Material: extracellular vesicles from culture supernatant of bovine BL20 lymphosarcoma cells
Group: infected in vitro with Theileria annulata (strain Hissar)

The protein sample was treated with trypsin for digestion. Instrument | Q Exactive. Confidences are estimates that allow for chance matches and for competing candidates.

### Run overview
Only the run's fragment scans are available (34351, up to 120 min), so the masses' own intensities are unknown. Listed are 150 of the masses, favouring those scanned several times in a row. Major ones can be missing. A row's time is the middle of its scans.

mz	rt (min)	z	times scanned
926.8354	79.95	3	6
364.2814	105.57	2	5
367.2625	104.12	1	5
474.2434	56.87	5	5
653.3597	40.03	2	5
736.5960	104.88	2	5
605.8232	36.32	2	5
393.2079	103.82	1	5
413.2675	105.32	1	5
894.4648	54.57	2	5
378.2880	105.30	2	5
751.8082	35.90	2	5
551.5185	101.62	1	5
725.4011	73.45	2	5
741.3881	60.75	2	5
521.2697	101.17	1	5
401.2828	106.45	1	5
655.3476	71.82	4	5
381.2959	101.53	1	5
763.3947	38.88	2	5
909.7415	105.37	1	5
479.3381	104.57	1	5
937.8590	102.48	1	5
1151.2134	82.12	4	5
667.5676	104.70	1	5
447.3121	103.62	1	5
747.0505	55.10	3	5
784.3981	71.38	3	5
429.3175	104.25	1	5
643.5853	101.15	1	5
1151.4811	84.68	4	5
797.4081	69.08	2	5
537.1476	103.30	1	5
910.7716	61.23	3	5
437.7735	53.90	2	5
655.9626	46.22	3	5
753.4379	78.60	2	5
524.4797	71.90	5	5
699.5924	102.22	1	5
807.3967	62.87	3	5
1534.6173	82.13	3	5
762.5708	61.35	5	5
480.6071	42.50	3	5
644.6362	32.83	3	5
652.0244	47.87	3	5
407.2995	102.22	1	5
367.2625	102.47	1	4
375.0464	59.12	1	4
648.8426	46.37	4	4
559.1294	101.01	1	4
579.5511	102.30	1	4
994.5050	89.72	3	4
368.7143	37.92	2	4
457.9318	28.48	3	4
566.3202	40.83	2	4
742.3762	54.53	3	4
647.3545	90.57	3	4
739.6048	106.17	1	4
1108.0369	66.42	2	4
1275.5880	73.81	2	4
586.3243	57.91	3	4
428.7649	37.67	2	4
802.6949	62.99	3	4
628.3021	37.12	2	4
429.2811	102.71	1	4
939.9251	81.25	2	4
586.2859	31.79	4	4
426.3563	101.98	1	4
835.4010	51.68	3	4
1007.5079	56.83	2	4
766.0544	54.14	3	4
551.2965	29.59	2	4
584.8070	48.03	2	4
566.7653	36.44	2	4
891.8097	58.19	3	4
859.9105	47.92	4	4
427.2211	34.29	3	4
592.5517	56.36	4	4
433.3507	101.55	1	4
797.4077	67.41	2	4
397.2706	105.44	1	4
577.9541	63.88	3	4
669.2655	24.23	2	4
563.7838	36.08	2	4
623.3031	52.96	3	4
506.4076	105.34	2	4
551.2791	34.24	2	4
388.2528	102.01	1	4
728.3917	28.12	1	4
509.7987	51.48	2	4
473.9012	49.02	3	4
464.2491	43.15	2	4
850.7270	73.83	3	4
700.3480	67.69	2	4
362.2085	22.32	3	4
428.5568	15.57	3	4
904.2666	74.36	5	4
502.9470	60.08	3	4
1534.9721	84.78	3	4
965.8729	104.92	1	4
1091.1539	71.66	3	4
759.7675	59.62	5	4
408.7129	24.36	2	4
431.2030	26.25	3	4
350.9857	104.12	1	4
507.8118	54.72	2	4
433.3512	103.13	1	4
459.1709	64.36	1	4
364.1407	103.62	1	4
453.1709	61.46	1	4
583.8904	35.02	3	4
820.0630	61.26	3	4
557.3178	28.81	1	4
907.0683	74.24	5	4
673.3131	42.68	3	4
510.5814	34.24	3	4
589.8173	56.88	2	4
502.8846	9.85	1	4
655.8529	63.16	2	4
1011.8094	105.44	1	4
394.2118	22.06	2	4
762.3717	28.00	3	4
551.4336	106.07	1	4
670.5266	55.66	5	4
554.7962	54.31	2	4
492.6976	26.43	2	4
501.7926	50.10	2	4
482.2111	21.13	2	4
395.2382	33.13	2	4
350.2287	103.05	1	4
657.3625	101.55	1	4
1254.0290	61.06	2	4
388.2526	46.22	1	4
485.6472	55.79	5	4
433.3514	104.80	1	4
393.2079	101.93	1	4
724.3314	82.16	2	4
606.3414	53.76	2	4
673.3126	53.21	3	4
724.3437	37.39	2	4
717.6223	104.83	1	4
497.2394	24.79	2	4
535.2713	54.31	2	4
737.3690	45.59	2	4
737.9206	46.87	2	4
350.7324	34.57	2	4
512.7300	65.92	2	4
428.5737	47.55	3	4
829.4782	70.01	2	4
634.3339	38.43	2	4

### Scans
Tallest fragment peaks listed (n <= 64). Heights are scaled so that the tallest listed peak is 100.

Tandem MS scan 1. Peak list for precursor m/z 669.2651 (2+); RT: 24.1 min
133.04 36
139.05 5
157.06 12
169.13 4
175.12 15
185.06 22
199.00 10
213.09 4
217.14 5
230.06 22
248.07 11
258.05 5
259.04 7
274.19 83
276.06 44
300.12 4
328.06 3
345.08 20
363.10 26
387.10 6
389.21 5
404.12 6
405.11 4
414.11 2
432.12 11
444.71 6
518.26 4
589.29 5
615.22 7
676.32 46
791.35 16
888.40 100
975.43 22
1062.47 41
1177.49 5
ID: C(cam)DSSPDSAEDVR
Estimated confidence: firm
Fragment ions:
a1	133.04
y1	175.12
internal PD	213.09
a2	248.07
b2-H2O	258.05
y2	274.19
b2	276.06
internal SPD	300.12
b3-H2O	345.08
b3	363.10
y3	389.21
b4-H2O	432.12
y8++	444.71
y4	518.26
y5	589.29
internal PDSAED	615.22
y6	676.32
y7	791.35
y8	888.40
y9	975.43
y10	1062.47
y11	1177.49

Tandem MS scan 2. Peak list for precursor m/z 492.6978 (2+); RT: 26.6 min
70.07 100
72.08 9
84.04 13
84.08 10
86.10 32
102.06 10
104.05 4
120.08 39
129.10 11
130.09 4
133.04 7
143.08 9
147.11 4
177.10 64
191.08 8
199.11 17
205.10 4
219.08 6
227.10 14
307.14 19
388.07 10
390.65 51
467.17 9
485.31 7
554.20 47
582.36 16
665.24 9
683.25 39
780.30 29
ID: GFPESC(cam)C(cam)K
Estimated confidence: firm
Fragment ions:
immonium P	70.07
immonium E-H2O	84.04
immonium K-NH3	84.08
immonium E	102.06
immonium F	120.08
y1-H2O	129.10
y1-NH3	130.09
immonium C(cam)	133.04
y1	147.11
a2	177.10
internal PE-CO	199.11
b2	205.10
internal PE	227.10
y2	307.14
y6++	390.65
y3	467.17
y4	554.20
y5-H2O	665.24
y5	683.25
y6	780.30

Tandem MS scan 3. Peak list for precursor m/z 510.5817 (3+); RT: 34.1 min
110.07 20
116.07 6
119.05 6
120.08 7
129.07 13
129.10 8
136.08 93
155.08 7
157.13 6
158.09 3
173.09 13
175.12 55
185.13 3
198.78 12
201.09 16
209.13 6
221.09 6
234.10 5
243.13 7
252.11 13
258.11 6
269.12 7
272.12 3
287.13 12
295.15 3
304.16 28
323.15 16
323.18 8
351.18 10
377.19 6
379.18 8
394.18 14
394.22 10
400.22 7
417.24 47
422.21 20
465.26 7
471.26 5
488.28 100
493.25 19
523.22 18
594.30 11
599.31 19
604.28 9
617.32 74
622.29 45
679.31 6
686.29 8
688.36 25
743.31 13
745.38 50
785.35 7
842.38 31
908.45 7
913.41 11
ID: VGGHAAEYGAEALER
Estimated confidence: firm
Fragment ions:
immonium H	110.07
internal GA	129.07
a2	129.10
immonium Y	136.08
internal AL-CO	157.13
y1-NH3	158.09
internal AE-CO	173.09
y1	175.12
internal AL	185.13
internal AE	201.09
y3++	209.13
internal YG	221.09
internal LE	243.13
internal GGH	252.11
internal GAE	258.11
internal AAE	272.12
y2-NH3	287.13
y2	304.16
internal GGHA	323.15
a4	323.18
b4	351.18
a5	394.22
y3-NH3	400.22
y3	417.24
b5	422.21
a6	465.26
y4-NH3	471.26
y4	488.28
b6	493.25
a7	594.30
y5-H2O	599.31
b7-H2O	604.28
y5	617.32
b7	622.29
y6	688.36
y7	745.38
b8	785.35
b9	842.38
y8	908.45
b10	913.41

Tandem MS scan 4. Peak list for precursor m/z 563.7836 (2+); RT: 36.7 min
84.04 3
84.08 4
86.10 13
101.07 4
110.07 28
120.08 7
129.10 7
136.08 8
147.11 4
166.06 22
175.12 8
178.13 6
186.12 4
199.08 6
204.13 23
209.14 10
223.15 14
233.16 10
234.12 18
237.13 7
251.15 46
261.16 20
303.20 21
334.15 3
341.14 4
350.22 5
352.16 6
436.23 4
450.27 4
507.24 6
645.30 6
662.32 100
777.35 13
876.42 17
ID: LHVDPENFR
Estimated confidence: firm
Fragment ions:
immonium E-H2O	84.04
immonium L/I	86.10
immonium H	110.07
immonium F	120.08
y1	175.12
internal HV-CO	209.14
a2	223.15
internal HV	237.13
b2	251.15
internal PEN	341.14
b3	350.22
internal HVD	352.16
y3	436.23
y8++	507.24
y5-NH3	645.30
y5	662.32
y6	777.35
y7	876.42

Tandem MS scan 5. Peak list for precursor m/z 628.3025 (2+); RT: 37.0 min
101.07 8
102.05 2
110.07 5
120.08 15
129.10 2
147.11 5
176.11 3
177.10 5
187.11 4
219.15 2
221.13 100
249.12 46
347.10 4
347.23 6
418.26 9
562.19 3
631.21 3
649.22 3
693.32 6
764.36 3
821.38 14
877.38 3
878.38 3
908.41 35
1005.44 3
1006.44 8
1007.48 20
ID: TFVSGAC(cam)DASIK
Estimated confidence: firm
Fragment ions:
immonium F	120.08
y1-H2O	129.10
y1	147.11
internal VS	187.11
a2	221.13
b2	249.12
internal AC(cam)D	347.10
y3	347.23
y4	418.26
y6	693.32
y7	764.36
y8	821.38
y9	908.41
y10	1007.48

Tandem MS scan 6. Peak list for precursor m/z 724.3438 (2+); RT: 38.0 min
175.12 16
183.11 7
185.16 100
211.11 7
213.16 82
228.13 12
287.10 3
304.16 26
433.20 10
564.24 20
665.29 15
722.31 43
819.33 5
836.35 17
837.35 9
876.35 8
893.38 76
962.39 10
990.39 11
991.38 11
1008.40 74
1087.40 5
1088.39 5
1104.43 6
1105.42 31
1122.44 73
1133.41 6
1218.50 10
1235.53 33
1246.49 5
ID: LVINN(deam)GNGTMEER
Estimated confidence: firm
Fragment ions:
y1	175.12
a2	185.16
b2	213.16
internal IN	228.13
internal NN(deam)G	287.10
y2	304.16
y3	433.20
y4	564.24
y5	665.29
y6	722.31
y7-NH3	819.33
y7	836.35
y8-NH3	876.35
y8	893.38
y9-H2O	990.39
y9-NH3	991.38
y9	1008.40
y10-H2O	1104.43
y10-NH3	1105.42
y10	1122.44
y11-NH3	1218.50
y11	1235.53

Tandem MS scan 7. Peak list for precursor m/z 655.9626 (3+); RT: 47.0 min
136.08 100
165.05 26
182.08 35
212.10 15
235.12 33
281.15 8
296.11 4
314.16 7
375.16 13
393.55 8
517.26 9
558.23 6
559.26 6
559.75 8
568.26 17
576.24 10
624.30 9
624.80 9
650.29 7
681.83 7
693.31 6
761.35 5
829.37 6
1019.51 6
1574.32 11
ID: HPPEDGKPNYLNC(cam)YVY
Estimated confidence: firm
Fragment ions:
immonium Y	136.08
y1	182.08
internal PN	212.10
b2	235.12
y2	281.15
b3-H2O	314.16
internal PNY	375.16
b5-H2O	558.23
b10-H2O++	559.26
b10-NH3++	559.75
b10++	568.26
b5	576.24
internal PPEDGK	624.30
b11++	624.80
precursor-NH3+++	650.29
b7	761.35

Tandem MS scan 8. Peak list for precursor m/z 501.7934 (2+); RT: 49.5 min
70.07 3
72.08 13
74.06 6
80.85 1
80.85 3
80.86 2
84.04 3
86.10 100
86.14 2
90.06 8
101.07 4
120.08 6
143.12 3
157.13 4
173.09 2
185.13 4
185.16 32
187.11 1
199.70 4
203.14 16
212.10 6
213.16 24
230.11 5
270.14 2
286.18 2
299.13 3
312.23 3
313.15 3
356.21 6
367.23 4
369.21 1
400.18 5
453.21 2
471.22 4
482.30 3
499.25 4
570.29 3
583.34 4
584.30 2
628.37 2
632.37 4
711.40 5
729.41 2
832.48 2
ID: LVVSTQTALA
Estimated confidence: firm
Fragment ions:
immonium V	72.08
immonium T	74.06
immonium Q-NH3	84.04
immonium L/I	86.10
y1	90.06
immonium Q	101.07
internal TA	173.09
y2-H2O	185.13
a2	185.16
internal VS	187.11
y2	203.14
internal TQ-H2O	212.10
b2	213.16
internal TQ	230.11
internal VVS	286.18
b3	312.23
b5-H2O	482.30
b6	628.37
b7-H2O	711.40
b7	729.41

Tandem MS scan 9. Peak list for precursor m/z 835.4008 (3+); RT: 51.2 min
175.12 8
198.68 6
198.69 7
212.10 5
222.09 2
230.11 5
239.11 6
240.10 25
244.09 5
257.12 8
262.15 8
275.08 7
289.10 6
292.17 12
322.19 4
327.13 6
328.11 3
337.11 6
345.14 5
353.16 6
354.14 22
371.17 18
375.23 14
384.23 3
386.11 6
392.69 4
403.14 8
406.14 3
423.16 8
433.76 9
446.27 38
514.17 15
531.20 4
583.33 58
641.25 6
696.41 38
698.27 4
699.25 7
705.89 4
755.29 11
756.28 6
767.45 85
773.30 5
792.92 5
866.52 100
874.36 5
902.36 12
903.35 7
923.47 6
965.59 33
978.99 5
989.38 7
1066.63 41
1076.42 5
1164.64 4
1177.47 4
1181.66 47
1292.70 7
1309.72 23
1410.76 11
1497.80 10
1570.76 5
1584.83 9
ID: QQNC(cam)QGGFSSTQDTVVALHALSR
Estimated confidence: firm
Fragment ions:
y1	175.12
internal TQ-H2O	212.10
internal TQ	230.11
b2-H2O	239.11
b2-NH3	240.10
internal QD	244.09
b2	257.12
y2	262.15
internal NC(cam)	275.08
internal C(cam)Q	289.10
y5++	292.17
internal ALH	322.19
internal TQD-H2O	327.13
internal TQD	345.14
b3-H2O	353.16
b3-NH3	354.14
b3	371.17
y3	375.23
y7++	384.23
internal QNC(cam)	403.14
y8++	433.76
y4	446.27
b4-NH3	514.17
b4	531.20
y5	583.33
b5-H2O	641.25
y6	696.41
b6-H2O	698.27
b6-NH3	699.25
y13++	705.89
b7-H2O	755.29
y7	767.45
b7	773.30
y15++	792.92
y8	866.52
b8-H2O	902.36
y18++	923.47
y9	965.59
y19-NH3++	978.99
b9-H2O	989.38
y10	1066.63
b10-H2O	1076.42
y11-NH3	1164.64
b11-H2O	1177.47
y11	1181.66
y12-NH3	1292.70
y12	1309.72
y13	1410.76
y14	1497.80
y15	1584.83

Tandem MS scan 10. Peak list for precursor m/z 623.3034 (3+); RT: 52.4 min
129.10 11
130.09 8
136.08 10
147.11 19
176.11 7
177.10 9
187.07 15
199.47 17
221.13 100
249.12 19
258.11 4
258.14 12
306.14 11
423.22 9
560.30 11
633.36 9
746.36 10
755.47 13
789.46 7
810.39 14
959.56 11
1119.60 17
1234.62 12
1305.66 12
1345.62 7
ID: TFGAGEADC(cam)GLRPLFEK
Estimated confidence: firm
Fragment ions:
y1-H2O	129.10
y1-NH3	130.09
y1	147.11
internal GE	187.07
a2	221.13
b2	249.12
internal AGE	258.11
y2-H2O	258.14
b3	306.14
y3	423.22
y9++	560.30
y5	633.36
y13++	746.36
y6	789.46
y15++	810.39
y8	959.56
y9	1119.60
y10	1234.62
y11	1305.66

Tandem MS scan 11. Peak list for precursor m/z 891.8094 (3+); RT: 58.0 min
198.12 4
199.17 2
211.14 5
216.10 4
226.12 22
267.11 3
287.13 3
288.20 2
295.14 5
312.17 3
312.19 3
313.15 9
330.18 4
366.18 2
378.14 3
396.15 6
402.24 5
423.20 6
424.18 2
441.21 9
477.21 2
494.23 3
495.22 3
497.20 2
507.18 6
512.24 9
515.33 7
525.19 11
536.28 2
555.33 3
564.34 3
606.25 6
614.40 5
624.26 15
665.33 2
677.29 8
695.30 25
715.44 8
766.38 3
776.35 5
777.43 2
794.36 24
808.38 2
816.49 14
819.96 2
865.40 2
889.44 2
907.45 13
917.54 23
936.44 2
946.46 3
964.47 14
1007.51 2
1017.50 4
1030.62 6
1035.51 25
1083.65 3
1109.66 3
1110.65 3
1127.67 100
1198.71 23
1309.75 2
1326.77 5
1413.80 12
ID: EEHEVAVLGAPQSQAPLTTTVINIR
Estimated confidence: firm
Fragment ions:
internal PQ-CO	198.12
internal PL	211.14
internal QS	216.10
internal PQ	226.12
internal EH	267.11
internal SQA	287.13
y2	288.20
internal PQS-H2O	295.14
internal PLT	312.19
internal PQS	313.15
internal HEV	366.18
b3-H2O	378.14
b3	396.15
y3	402.24
internal PQSQ	441.21
internal EHEV	495.22
a4	497.20
b4-H2O	507.18
internal PQSQA	512.24
y4	515.33
b4	525.19
y10-H2O++	555.33
y10++	564.34
b5-H2O	606.25
y5	614.40
b5	624.26
b13-H2O++	665.33
b6-H2O	677.29
b6	695.30
y6	715.44
b7-H2O	776.35
b7	794.36
y7	816.49
y15++	819.96
b8-H2O	889.44
b8	907.45
y8	917.54
b9-H2O	946.46
b9	964.47
a10	1007.51
b10-H2O	1017.50
y9	1030.62
b10	1035.51
y10-H2O	1109.66
y10-NH3	1110.65
y10	1127.67
y11	1198.71
y12-NH3	1309.75
y12	1326.77
y13	1413.80

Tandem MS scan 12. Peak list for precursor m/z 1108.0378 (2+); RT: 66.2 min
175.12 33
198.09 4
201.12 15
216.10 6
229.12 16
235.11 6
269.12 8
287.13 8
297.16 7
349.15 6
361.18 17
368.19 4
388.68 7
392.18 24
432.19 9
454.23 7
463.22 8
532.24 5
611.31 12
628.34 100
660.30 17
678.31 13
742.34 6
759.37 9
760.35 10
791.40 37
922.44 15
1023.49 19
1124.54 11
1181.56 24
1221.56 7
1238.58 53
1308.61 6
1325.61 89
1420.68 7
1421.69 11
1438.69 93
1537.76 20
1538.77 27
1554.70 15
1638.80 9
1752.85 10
ID: DLYANTVLSGGTTMYPGIADR
Estimated confidence: firm
Fragment ions:
y1	175.12
internal NT-H2O	198.09
a2	201.12
internal NT	216.10
b2	229.12
internal YA	235.11
internal ANT-H2O	269.12
internal ANT	287.13
internal YAN	349.15
y3	361.18
b3	392.18
internal PGIAD	454.23
b4	463.22
y6-NH3	611.31
y6	628.34
b6-H2O	660.30
b6	678.31
b7-H2O	759.37
b7-NH3	760.35
y7	791.40
y8	922.44
y9	1023.49
y10	1124.54
y11	1181.56
y12-NH3	1221.56
y12	1238.58
y13	1325.61
y14-H2O	1420.68
y14-H2O M+1	1421.69
y14	1438.69
y15	1537.76
y15 M+1	1538.77
y16	1638.80
y17	1752.85

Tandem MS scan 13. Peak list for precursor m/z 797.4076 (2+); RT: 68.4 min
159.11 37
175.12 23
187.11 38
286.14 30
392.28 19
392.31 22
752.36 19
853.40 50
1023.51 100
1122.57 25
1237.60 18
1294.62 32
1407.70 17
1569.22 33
ID: SVLGDVGITEVFSDR
Estimated confidence: firm
Fragment ions:
a2	159.11
y1	175.12
b2	187.11
internal LGD	286.14
y6	752.36
y7	853.40
y9	1023.51
y10	1122.57
y11	1237.60
y12	1294.62
y13	1407.70

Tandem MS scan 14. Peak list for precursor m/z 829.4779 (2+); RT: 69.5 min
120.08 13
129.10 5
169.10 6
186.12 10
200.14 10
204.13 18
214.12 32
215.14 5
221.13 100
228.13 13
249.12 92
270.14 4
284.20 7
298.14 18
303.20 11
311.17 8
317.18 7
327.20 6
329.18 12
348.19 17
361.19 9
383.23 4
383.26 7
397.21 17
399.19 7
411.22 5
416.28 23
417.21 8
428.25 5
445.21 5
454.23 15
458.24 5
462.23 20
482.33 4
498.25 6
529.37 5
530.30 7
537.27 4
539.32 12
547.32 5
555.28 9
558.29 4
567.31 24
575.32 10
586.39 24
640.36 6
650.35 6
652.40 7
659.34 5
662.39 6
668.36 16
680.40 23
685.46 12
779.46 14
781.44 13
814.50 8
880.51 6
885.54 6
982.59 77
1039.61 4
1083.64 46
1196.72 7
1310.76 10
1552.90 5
ID: TFVNITPAEVGILVGK
Estimated confidence: firm
Fragment ions:
immonium F	120.08
y1-H2O	129.10
internal PA	169.10
y2-H2O	186.12
internal NI-CO	200.14
y2	204.13
internal VN	214.12
internal IT	215.14
a2	221.13
internal NI	228.13
b2	249.12
internal TPA	270.14
internal GIL	284.20
internal PAE	298.14
y3	303.20
internal NIT-H2O	311.17
internal VNI	327.20
internal NIT	329.18
b3	348.19
internal FVN	361.19
internal ITPA	383.23
internal VGIL	383.26
internal PAEV	397.21
internal TPAE	399.19
y4	416.28
internal VNIT	428.25
b4-NH3	445.21
internal PAEVG	454.23
b4	462.23
y5	529.37
a5	547.32
b5-NH3	558.29
internal PAEVGI	567.31
b5	575.32
y6	586.39
b6-NH3	659.34
y7	685.46
y8	814.50
y9	885.54
y10	982.59
y11	1083.64
y12	1196.72
y13	1310.76

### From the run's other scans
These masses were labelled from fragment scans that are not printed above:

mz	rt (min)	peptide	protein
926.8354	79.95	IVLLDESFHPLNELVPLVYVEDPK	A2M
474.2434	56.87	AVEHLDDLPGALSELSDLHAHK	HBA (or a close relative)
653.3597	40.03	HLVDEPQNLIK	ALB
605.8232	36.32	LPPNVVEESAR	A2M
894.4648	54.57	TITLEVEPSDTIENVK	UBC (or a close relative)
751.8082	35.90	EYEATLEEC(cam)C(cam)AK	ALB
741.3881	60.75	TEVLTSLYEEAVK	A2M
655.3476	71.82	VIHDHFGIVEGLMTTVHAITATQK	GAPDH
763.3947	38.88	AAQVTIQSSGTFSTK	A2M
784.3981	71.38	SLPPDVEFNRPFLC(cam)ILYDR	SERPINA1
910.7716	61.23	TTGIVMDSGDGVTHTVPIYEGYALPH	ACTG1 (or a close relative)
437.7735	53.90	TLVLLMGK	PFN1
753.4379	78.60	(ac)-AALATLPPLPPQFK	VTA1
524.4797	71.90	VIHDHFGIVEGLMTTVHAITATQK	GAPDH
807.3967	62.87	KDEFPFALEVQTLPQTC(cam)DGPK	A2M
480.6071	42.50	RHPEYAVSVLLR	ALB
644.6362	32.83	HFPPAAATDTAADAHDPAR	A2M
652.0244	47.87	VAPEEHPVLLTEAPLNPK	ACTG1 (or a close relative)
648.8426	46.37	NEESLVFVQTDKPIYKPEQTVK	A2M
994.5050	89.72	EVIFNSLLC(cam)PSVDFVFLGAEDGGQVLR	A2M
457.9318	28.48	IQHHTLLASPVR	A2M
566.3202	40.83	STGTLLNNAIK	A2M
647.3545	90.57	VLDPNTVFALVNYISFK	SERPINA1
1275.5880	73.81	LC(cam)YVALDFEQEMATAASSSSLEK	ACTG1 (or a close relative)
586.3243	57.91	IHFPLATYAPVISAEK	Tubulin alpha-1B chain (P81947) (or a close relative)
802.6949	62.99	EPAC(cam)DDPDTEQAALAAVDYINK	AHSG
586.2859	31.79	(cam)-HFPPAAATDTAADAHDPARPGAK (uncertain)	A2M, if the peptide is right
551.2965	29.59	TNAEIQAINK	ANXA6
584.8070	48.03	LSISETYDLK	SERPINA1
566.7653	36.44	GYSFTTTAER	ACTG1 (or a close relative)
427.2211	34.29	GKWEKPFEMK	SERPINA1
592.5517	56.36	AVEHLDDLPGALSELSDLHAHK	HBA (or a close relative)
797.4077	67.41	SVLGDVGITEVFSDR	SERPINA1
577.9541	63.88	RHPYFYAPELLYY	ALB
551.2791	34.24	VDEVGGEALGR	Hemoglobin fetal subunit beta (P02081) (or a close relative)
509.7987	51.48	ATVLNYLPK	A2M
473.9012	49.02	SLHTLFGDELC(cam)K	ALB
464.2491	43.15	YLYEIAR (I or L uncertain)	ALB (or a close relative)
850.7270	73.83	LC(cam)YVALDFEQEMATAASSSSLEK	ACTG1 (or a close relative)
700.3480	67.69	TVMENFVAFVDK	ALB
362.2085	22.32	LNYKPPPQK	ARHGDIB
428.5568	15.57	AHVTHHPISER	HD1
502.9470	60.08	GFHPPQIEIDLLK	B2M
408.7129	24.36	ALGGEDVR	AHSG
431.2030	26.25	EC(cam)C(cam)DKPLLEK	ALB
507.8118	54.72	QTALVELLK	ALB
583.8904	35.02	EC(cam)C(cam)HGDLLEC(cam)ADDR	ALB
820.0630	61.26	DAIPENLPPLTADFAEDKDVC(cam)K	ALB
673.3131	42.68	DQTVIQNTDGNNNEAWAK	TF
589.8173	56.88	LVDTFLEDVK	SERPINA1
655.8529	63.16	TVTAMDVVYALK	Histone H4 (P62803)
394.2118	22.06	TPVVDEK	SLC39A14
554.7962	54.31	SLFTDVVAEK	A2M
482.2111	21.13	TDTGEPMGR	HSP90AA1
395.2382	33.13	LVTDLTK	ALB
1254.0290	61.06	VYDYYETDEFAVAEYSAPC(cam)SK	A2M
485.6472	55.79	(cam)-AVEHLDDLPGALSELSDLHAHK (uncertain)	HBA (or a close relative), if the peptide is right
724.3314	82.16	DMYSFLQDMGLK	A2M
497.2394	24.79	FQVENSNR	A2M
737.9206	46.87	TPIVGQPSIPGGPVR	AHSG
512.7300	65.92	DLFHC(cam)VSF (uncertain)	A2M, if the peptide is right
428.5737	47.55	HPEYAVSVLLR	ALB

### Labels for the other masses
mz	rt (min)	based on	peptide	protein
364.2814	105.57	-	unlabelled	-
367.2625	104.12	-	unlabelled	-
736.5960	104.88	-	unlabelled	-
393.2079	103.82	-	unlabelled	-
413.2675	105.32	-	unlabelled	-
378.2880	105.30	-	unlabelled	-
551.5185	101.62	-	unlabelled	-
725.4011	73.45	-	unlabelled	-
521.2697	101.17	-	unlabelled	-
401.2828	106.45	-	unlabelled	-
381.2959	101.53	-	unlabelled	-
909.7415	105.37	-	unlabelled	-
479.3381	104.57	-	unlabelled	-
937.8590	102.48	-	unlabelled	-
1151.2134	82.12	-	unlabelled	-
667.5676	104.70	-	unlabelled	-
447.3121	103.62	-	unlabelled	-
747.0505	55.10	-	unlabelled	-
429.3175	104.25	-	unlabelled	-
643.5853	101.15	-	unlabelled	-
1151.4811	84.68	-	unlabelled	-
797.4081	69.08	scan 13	SVLGDVGITEVFSDR	SERPINA1
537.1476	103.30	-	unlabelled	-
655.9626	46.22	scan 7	HPPEDGKPNYLNC(cam)YVY	B2M
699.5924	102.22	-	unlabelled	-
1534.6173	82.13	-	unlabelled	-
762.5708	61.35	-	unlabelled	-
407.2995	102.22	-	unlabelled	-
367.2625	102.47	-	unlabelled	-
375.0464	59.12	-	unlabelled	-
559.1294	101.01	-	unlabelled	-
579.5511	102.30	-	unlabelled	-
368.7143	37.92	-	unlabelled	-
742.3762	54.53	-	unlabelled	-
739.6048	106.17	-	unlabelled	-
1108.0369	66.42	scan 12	DLYANTVLSGGTTMYPGIADR	ACTG1 (or a close relative)
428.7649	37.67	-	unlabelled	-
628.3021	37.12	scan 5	TFVSGAC(cam)DASIK	GNB2
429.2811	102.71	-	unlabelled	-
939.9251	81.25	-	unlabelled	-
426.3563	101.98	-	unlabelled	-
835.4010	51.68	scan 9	QQNC(cam)QGGFSSTQDTVVALHALSR	A2M
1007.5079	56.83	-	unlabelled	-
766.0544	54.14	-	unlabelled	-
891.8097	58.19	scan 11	EEHEVAVLGAPQSQAPLTTTVINIR	Interferon-induced transmembrane protein 1 (A0A3Q1MA43)
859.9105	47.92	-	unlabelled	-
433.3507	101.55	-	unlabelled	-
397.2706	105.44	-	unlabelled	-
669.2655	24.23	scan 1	C(cam)DSSPDSAEDVR	AHSG
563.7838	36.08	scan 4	LHVDPENFR	Hemoglobin fetal subunit beta (P02081) (or a close relative)
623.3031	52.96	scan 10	TFGAGEADC(cam)GLRPLFEK	F2
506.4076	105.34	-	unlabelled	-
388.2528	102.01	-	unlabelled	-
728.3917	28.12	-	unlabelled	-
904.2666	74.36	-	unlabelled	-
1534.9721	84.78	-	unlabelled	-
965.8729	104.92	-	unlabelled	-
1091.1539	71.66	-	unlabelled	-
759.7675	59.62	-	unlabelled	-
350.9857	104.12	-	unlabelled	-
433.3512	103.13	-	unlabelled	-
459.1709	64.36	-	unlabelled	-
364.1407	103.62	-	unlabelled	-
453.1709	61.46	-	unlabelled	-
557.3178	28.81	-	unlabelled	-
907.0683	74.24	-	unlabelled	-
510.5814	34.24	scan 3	VGGHAAEYGAEALER	HBA (or a close relative)
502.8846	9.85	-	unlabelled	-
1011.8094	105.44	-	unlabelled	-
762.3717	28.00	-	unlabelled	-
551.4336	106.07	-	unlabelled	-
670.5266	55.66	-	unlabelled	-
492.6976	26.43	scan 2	GFPESC(cam)C(cam)K	TSPAN6
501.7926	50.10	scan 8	LVVSTQTALA	ALB
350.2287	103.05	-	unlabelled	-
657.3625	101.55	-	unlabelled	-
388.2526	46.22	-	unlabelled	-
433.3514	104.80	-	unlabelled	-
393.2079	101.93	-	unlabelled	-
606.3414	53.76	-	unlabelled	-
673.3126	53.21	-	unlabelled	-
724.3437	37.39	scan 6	LVINN(deam)GNGTMEER	CD44
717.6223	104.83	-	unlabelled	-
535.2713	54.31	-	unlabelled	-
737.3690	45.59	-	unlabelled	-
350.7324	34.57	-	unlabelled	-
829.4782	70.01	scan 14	TFVNITPAEVGILVGK	PFN1
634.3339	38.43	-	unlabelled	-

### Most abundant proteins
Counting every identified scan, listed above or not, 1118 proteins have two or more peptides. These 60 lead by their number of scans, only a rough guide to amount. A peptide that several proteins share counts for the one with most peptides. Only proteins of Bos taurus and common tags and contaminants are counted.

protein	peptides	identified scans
Alpha-2-macroglobulin (A2M, Q7SIH1)	153	412
Albumin (ALB, P02769)	81	252
Pregnancy zone protein (LOC506828, F1MJK3)	101	190
Alpha-2-HS-glycoprotein (AHSG, P12763)	37	173
Complement C3 (C3, Q2UVX4)	93	143
Actin, cytoplasmic 2 (ACTG1, P63258)	41	135
Alpha-1-antiproteinase (SERPINA1, P34955)	40	94
Annexin A6 (ANXA6, P79134)	44	85
Inter-alpha-trypsin inhibitor heavy chain H4 (ITIH4, Q3T052)	53	84
Heat shock cognate 71 kDa protein (HSPA8, P19120)	38	84
Heat shock protein HSP 90-beta (HSP90AB1, Q76LV1)	45	83
Apolipoprotein B (APOB, E1BNR0)	77	82
Serotransferrin (TF, Q29443)	48	80
MHC class I antigen (A0A7S6NJ36)	35	69
Alpha-enolase (ENO1, Q9XSJ4)	27	66
Transferrin receptor protein 1 (TFRC, A0AAA9U1C1)	35	61
Prothrombin (F2, P00735)	34	61
Pyruvate kinase (PKM2, Q3ZC87)	32	61
Elongation factor 1-alpha 1 (EEF1A1, P68103)	29	61
Myosin-9 (MYH9, F1MQ37)	48	59
Tubulin beta-4B chain (TUBB4B, Q3MHM5)	30	57
Lymphocyte cytosolic protein 1 (LCP1, A0A3Q1LSN0)	37	55
Ig mu chain C region (A0A3Q1M032)	33	54
Clathrin heavy chain 1 (CLTC, P49951)	48	52
Elongation factor 2 (EEF2, Q3SYU2)	36	49
Cytoplasmic dynein 1 heavy chain 1 (DYNC1H1, E1BDX8)	48	48
Sodium/potassium-transporting ATPase subunit alpha-1 (ATP1A1, Q08DA1)	34	48
Gelsolin (GSN, Q3SX14)	30	48
Ras GTPase-activating-like protein IQGAP1 (IQGAP1, A0A3Q1MIB0)	42	47
Hemoglobin subunit alpha (HBA, P01966)	9	46
AHNAK nucleoprotein (AHNAK, A0A3Q1NE82)	45	45
Alpha-actinin-4 (ACTN4, A5D7D1)	40	45
Plasminogen (PLG, P06868)	38	45
Receptor-type tyrosine-protein phosphatase C (PTPRC, A0AAA9S9Q3)	38	45
Angiotensinogen (AGT, P01017)	25	44
Hemoglobin fetal subunit beta (P02081)	15	44
Trypsin (P00761, Sus scrofa), a common contaminant	14	44
Fatty acid synthase (FASN, Q71SP7)	35	41
Tubulin alpha-1B chain (P81947) (or a close relative)	24	41
Complement factor B (CFB, P81187)	28	40
Coagulation factor V (F5, Q28107)	33	38
Moesin (MSN, Q2HJ49)	30	38
Glyceraldehyde-3-phosphate dehydrogenase (GAPDH, P10096)	19	38
long-chain-fatty-acid--CoA ligase (ACSL4, F1MBW3)	31	37
Vitronectin (VTN, Q3ZBS7)	17	37
Filamin A (FLNA, F1N169)	33	35
Transitional endoplasmic reticulum ATPase (VCP, Q3ZBT1)	30	35
Phosphoglycerate kinase 1 (PGK1, Q3T0P6)	25	35
Keratin, type II cytoskeletal 1 (KRT1, P04264, Homo sapiens), a common contaminant	28	34
Protein 4.1 (EPB41L2, A0A3Q1LWK1)	28	34
Fructose-bisphosphate aldolase (ALDOA, A0ABI0NJ70)	22	34
MHC class 1 (HD6, Q30291)	19	34
Integrin alpha-5 (ITGA5, Q27977)	27	33
Syndecan binding protein (SDCBP, A0AAA9SP21)	18	33
Rho GDP-dissociation inhibitor 2 (ARHGDIB, Q9TU03)	17	33
IQ motif containing GTPase activating protein 2 (IQGAP2, A0AAA9TLU6)	32	32
Programmed cell death 6-interacting protein (PDCD6IP, E1BKM4)	29	32
T-complex protein 1 subunit theta (CCT8, Q3ZCI9)	27	32
MHC class II antigen (BoLA-DRB3, Q8MGW7)	16	32
Neutral amino acid transporter B(0) (SLC1A5, Q95JC7)	14	32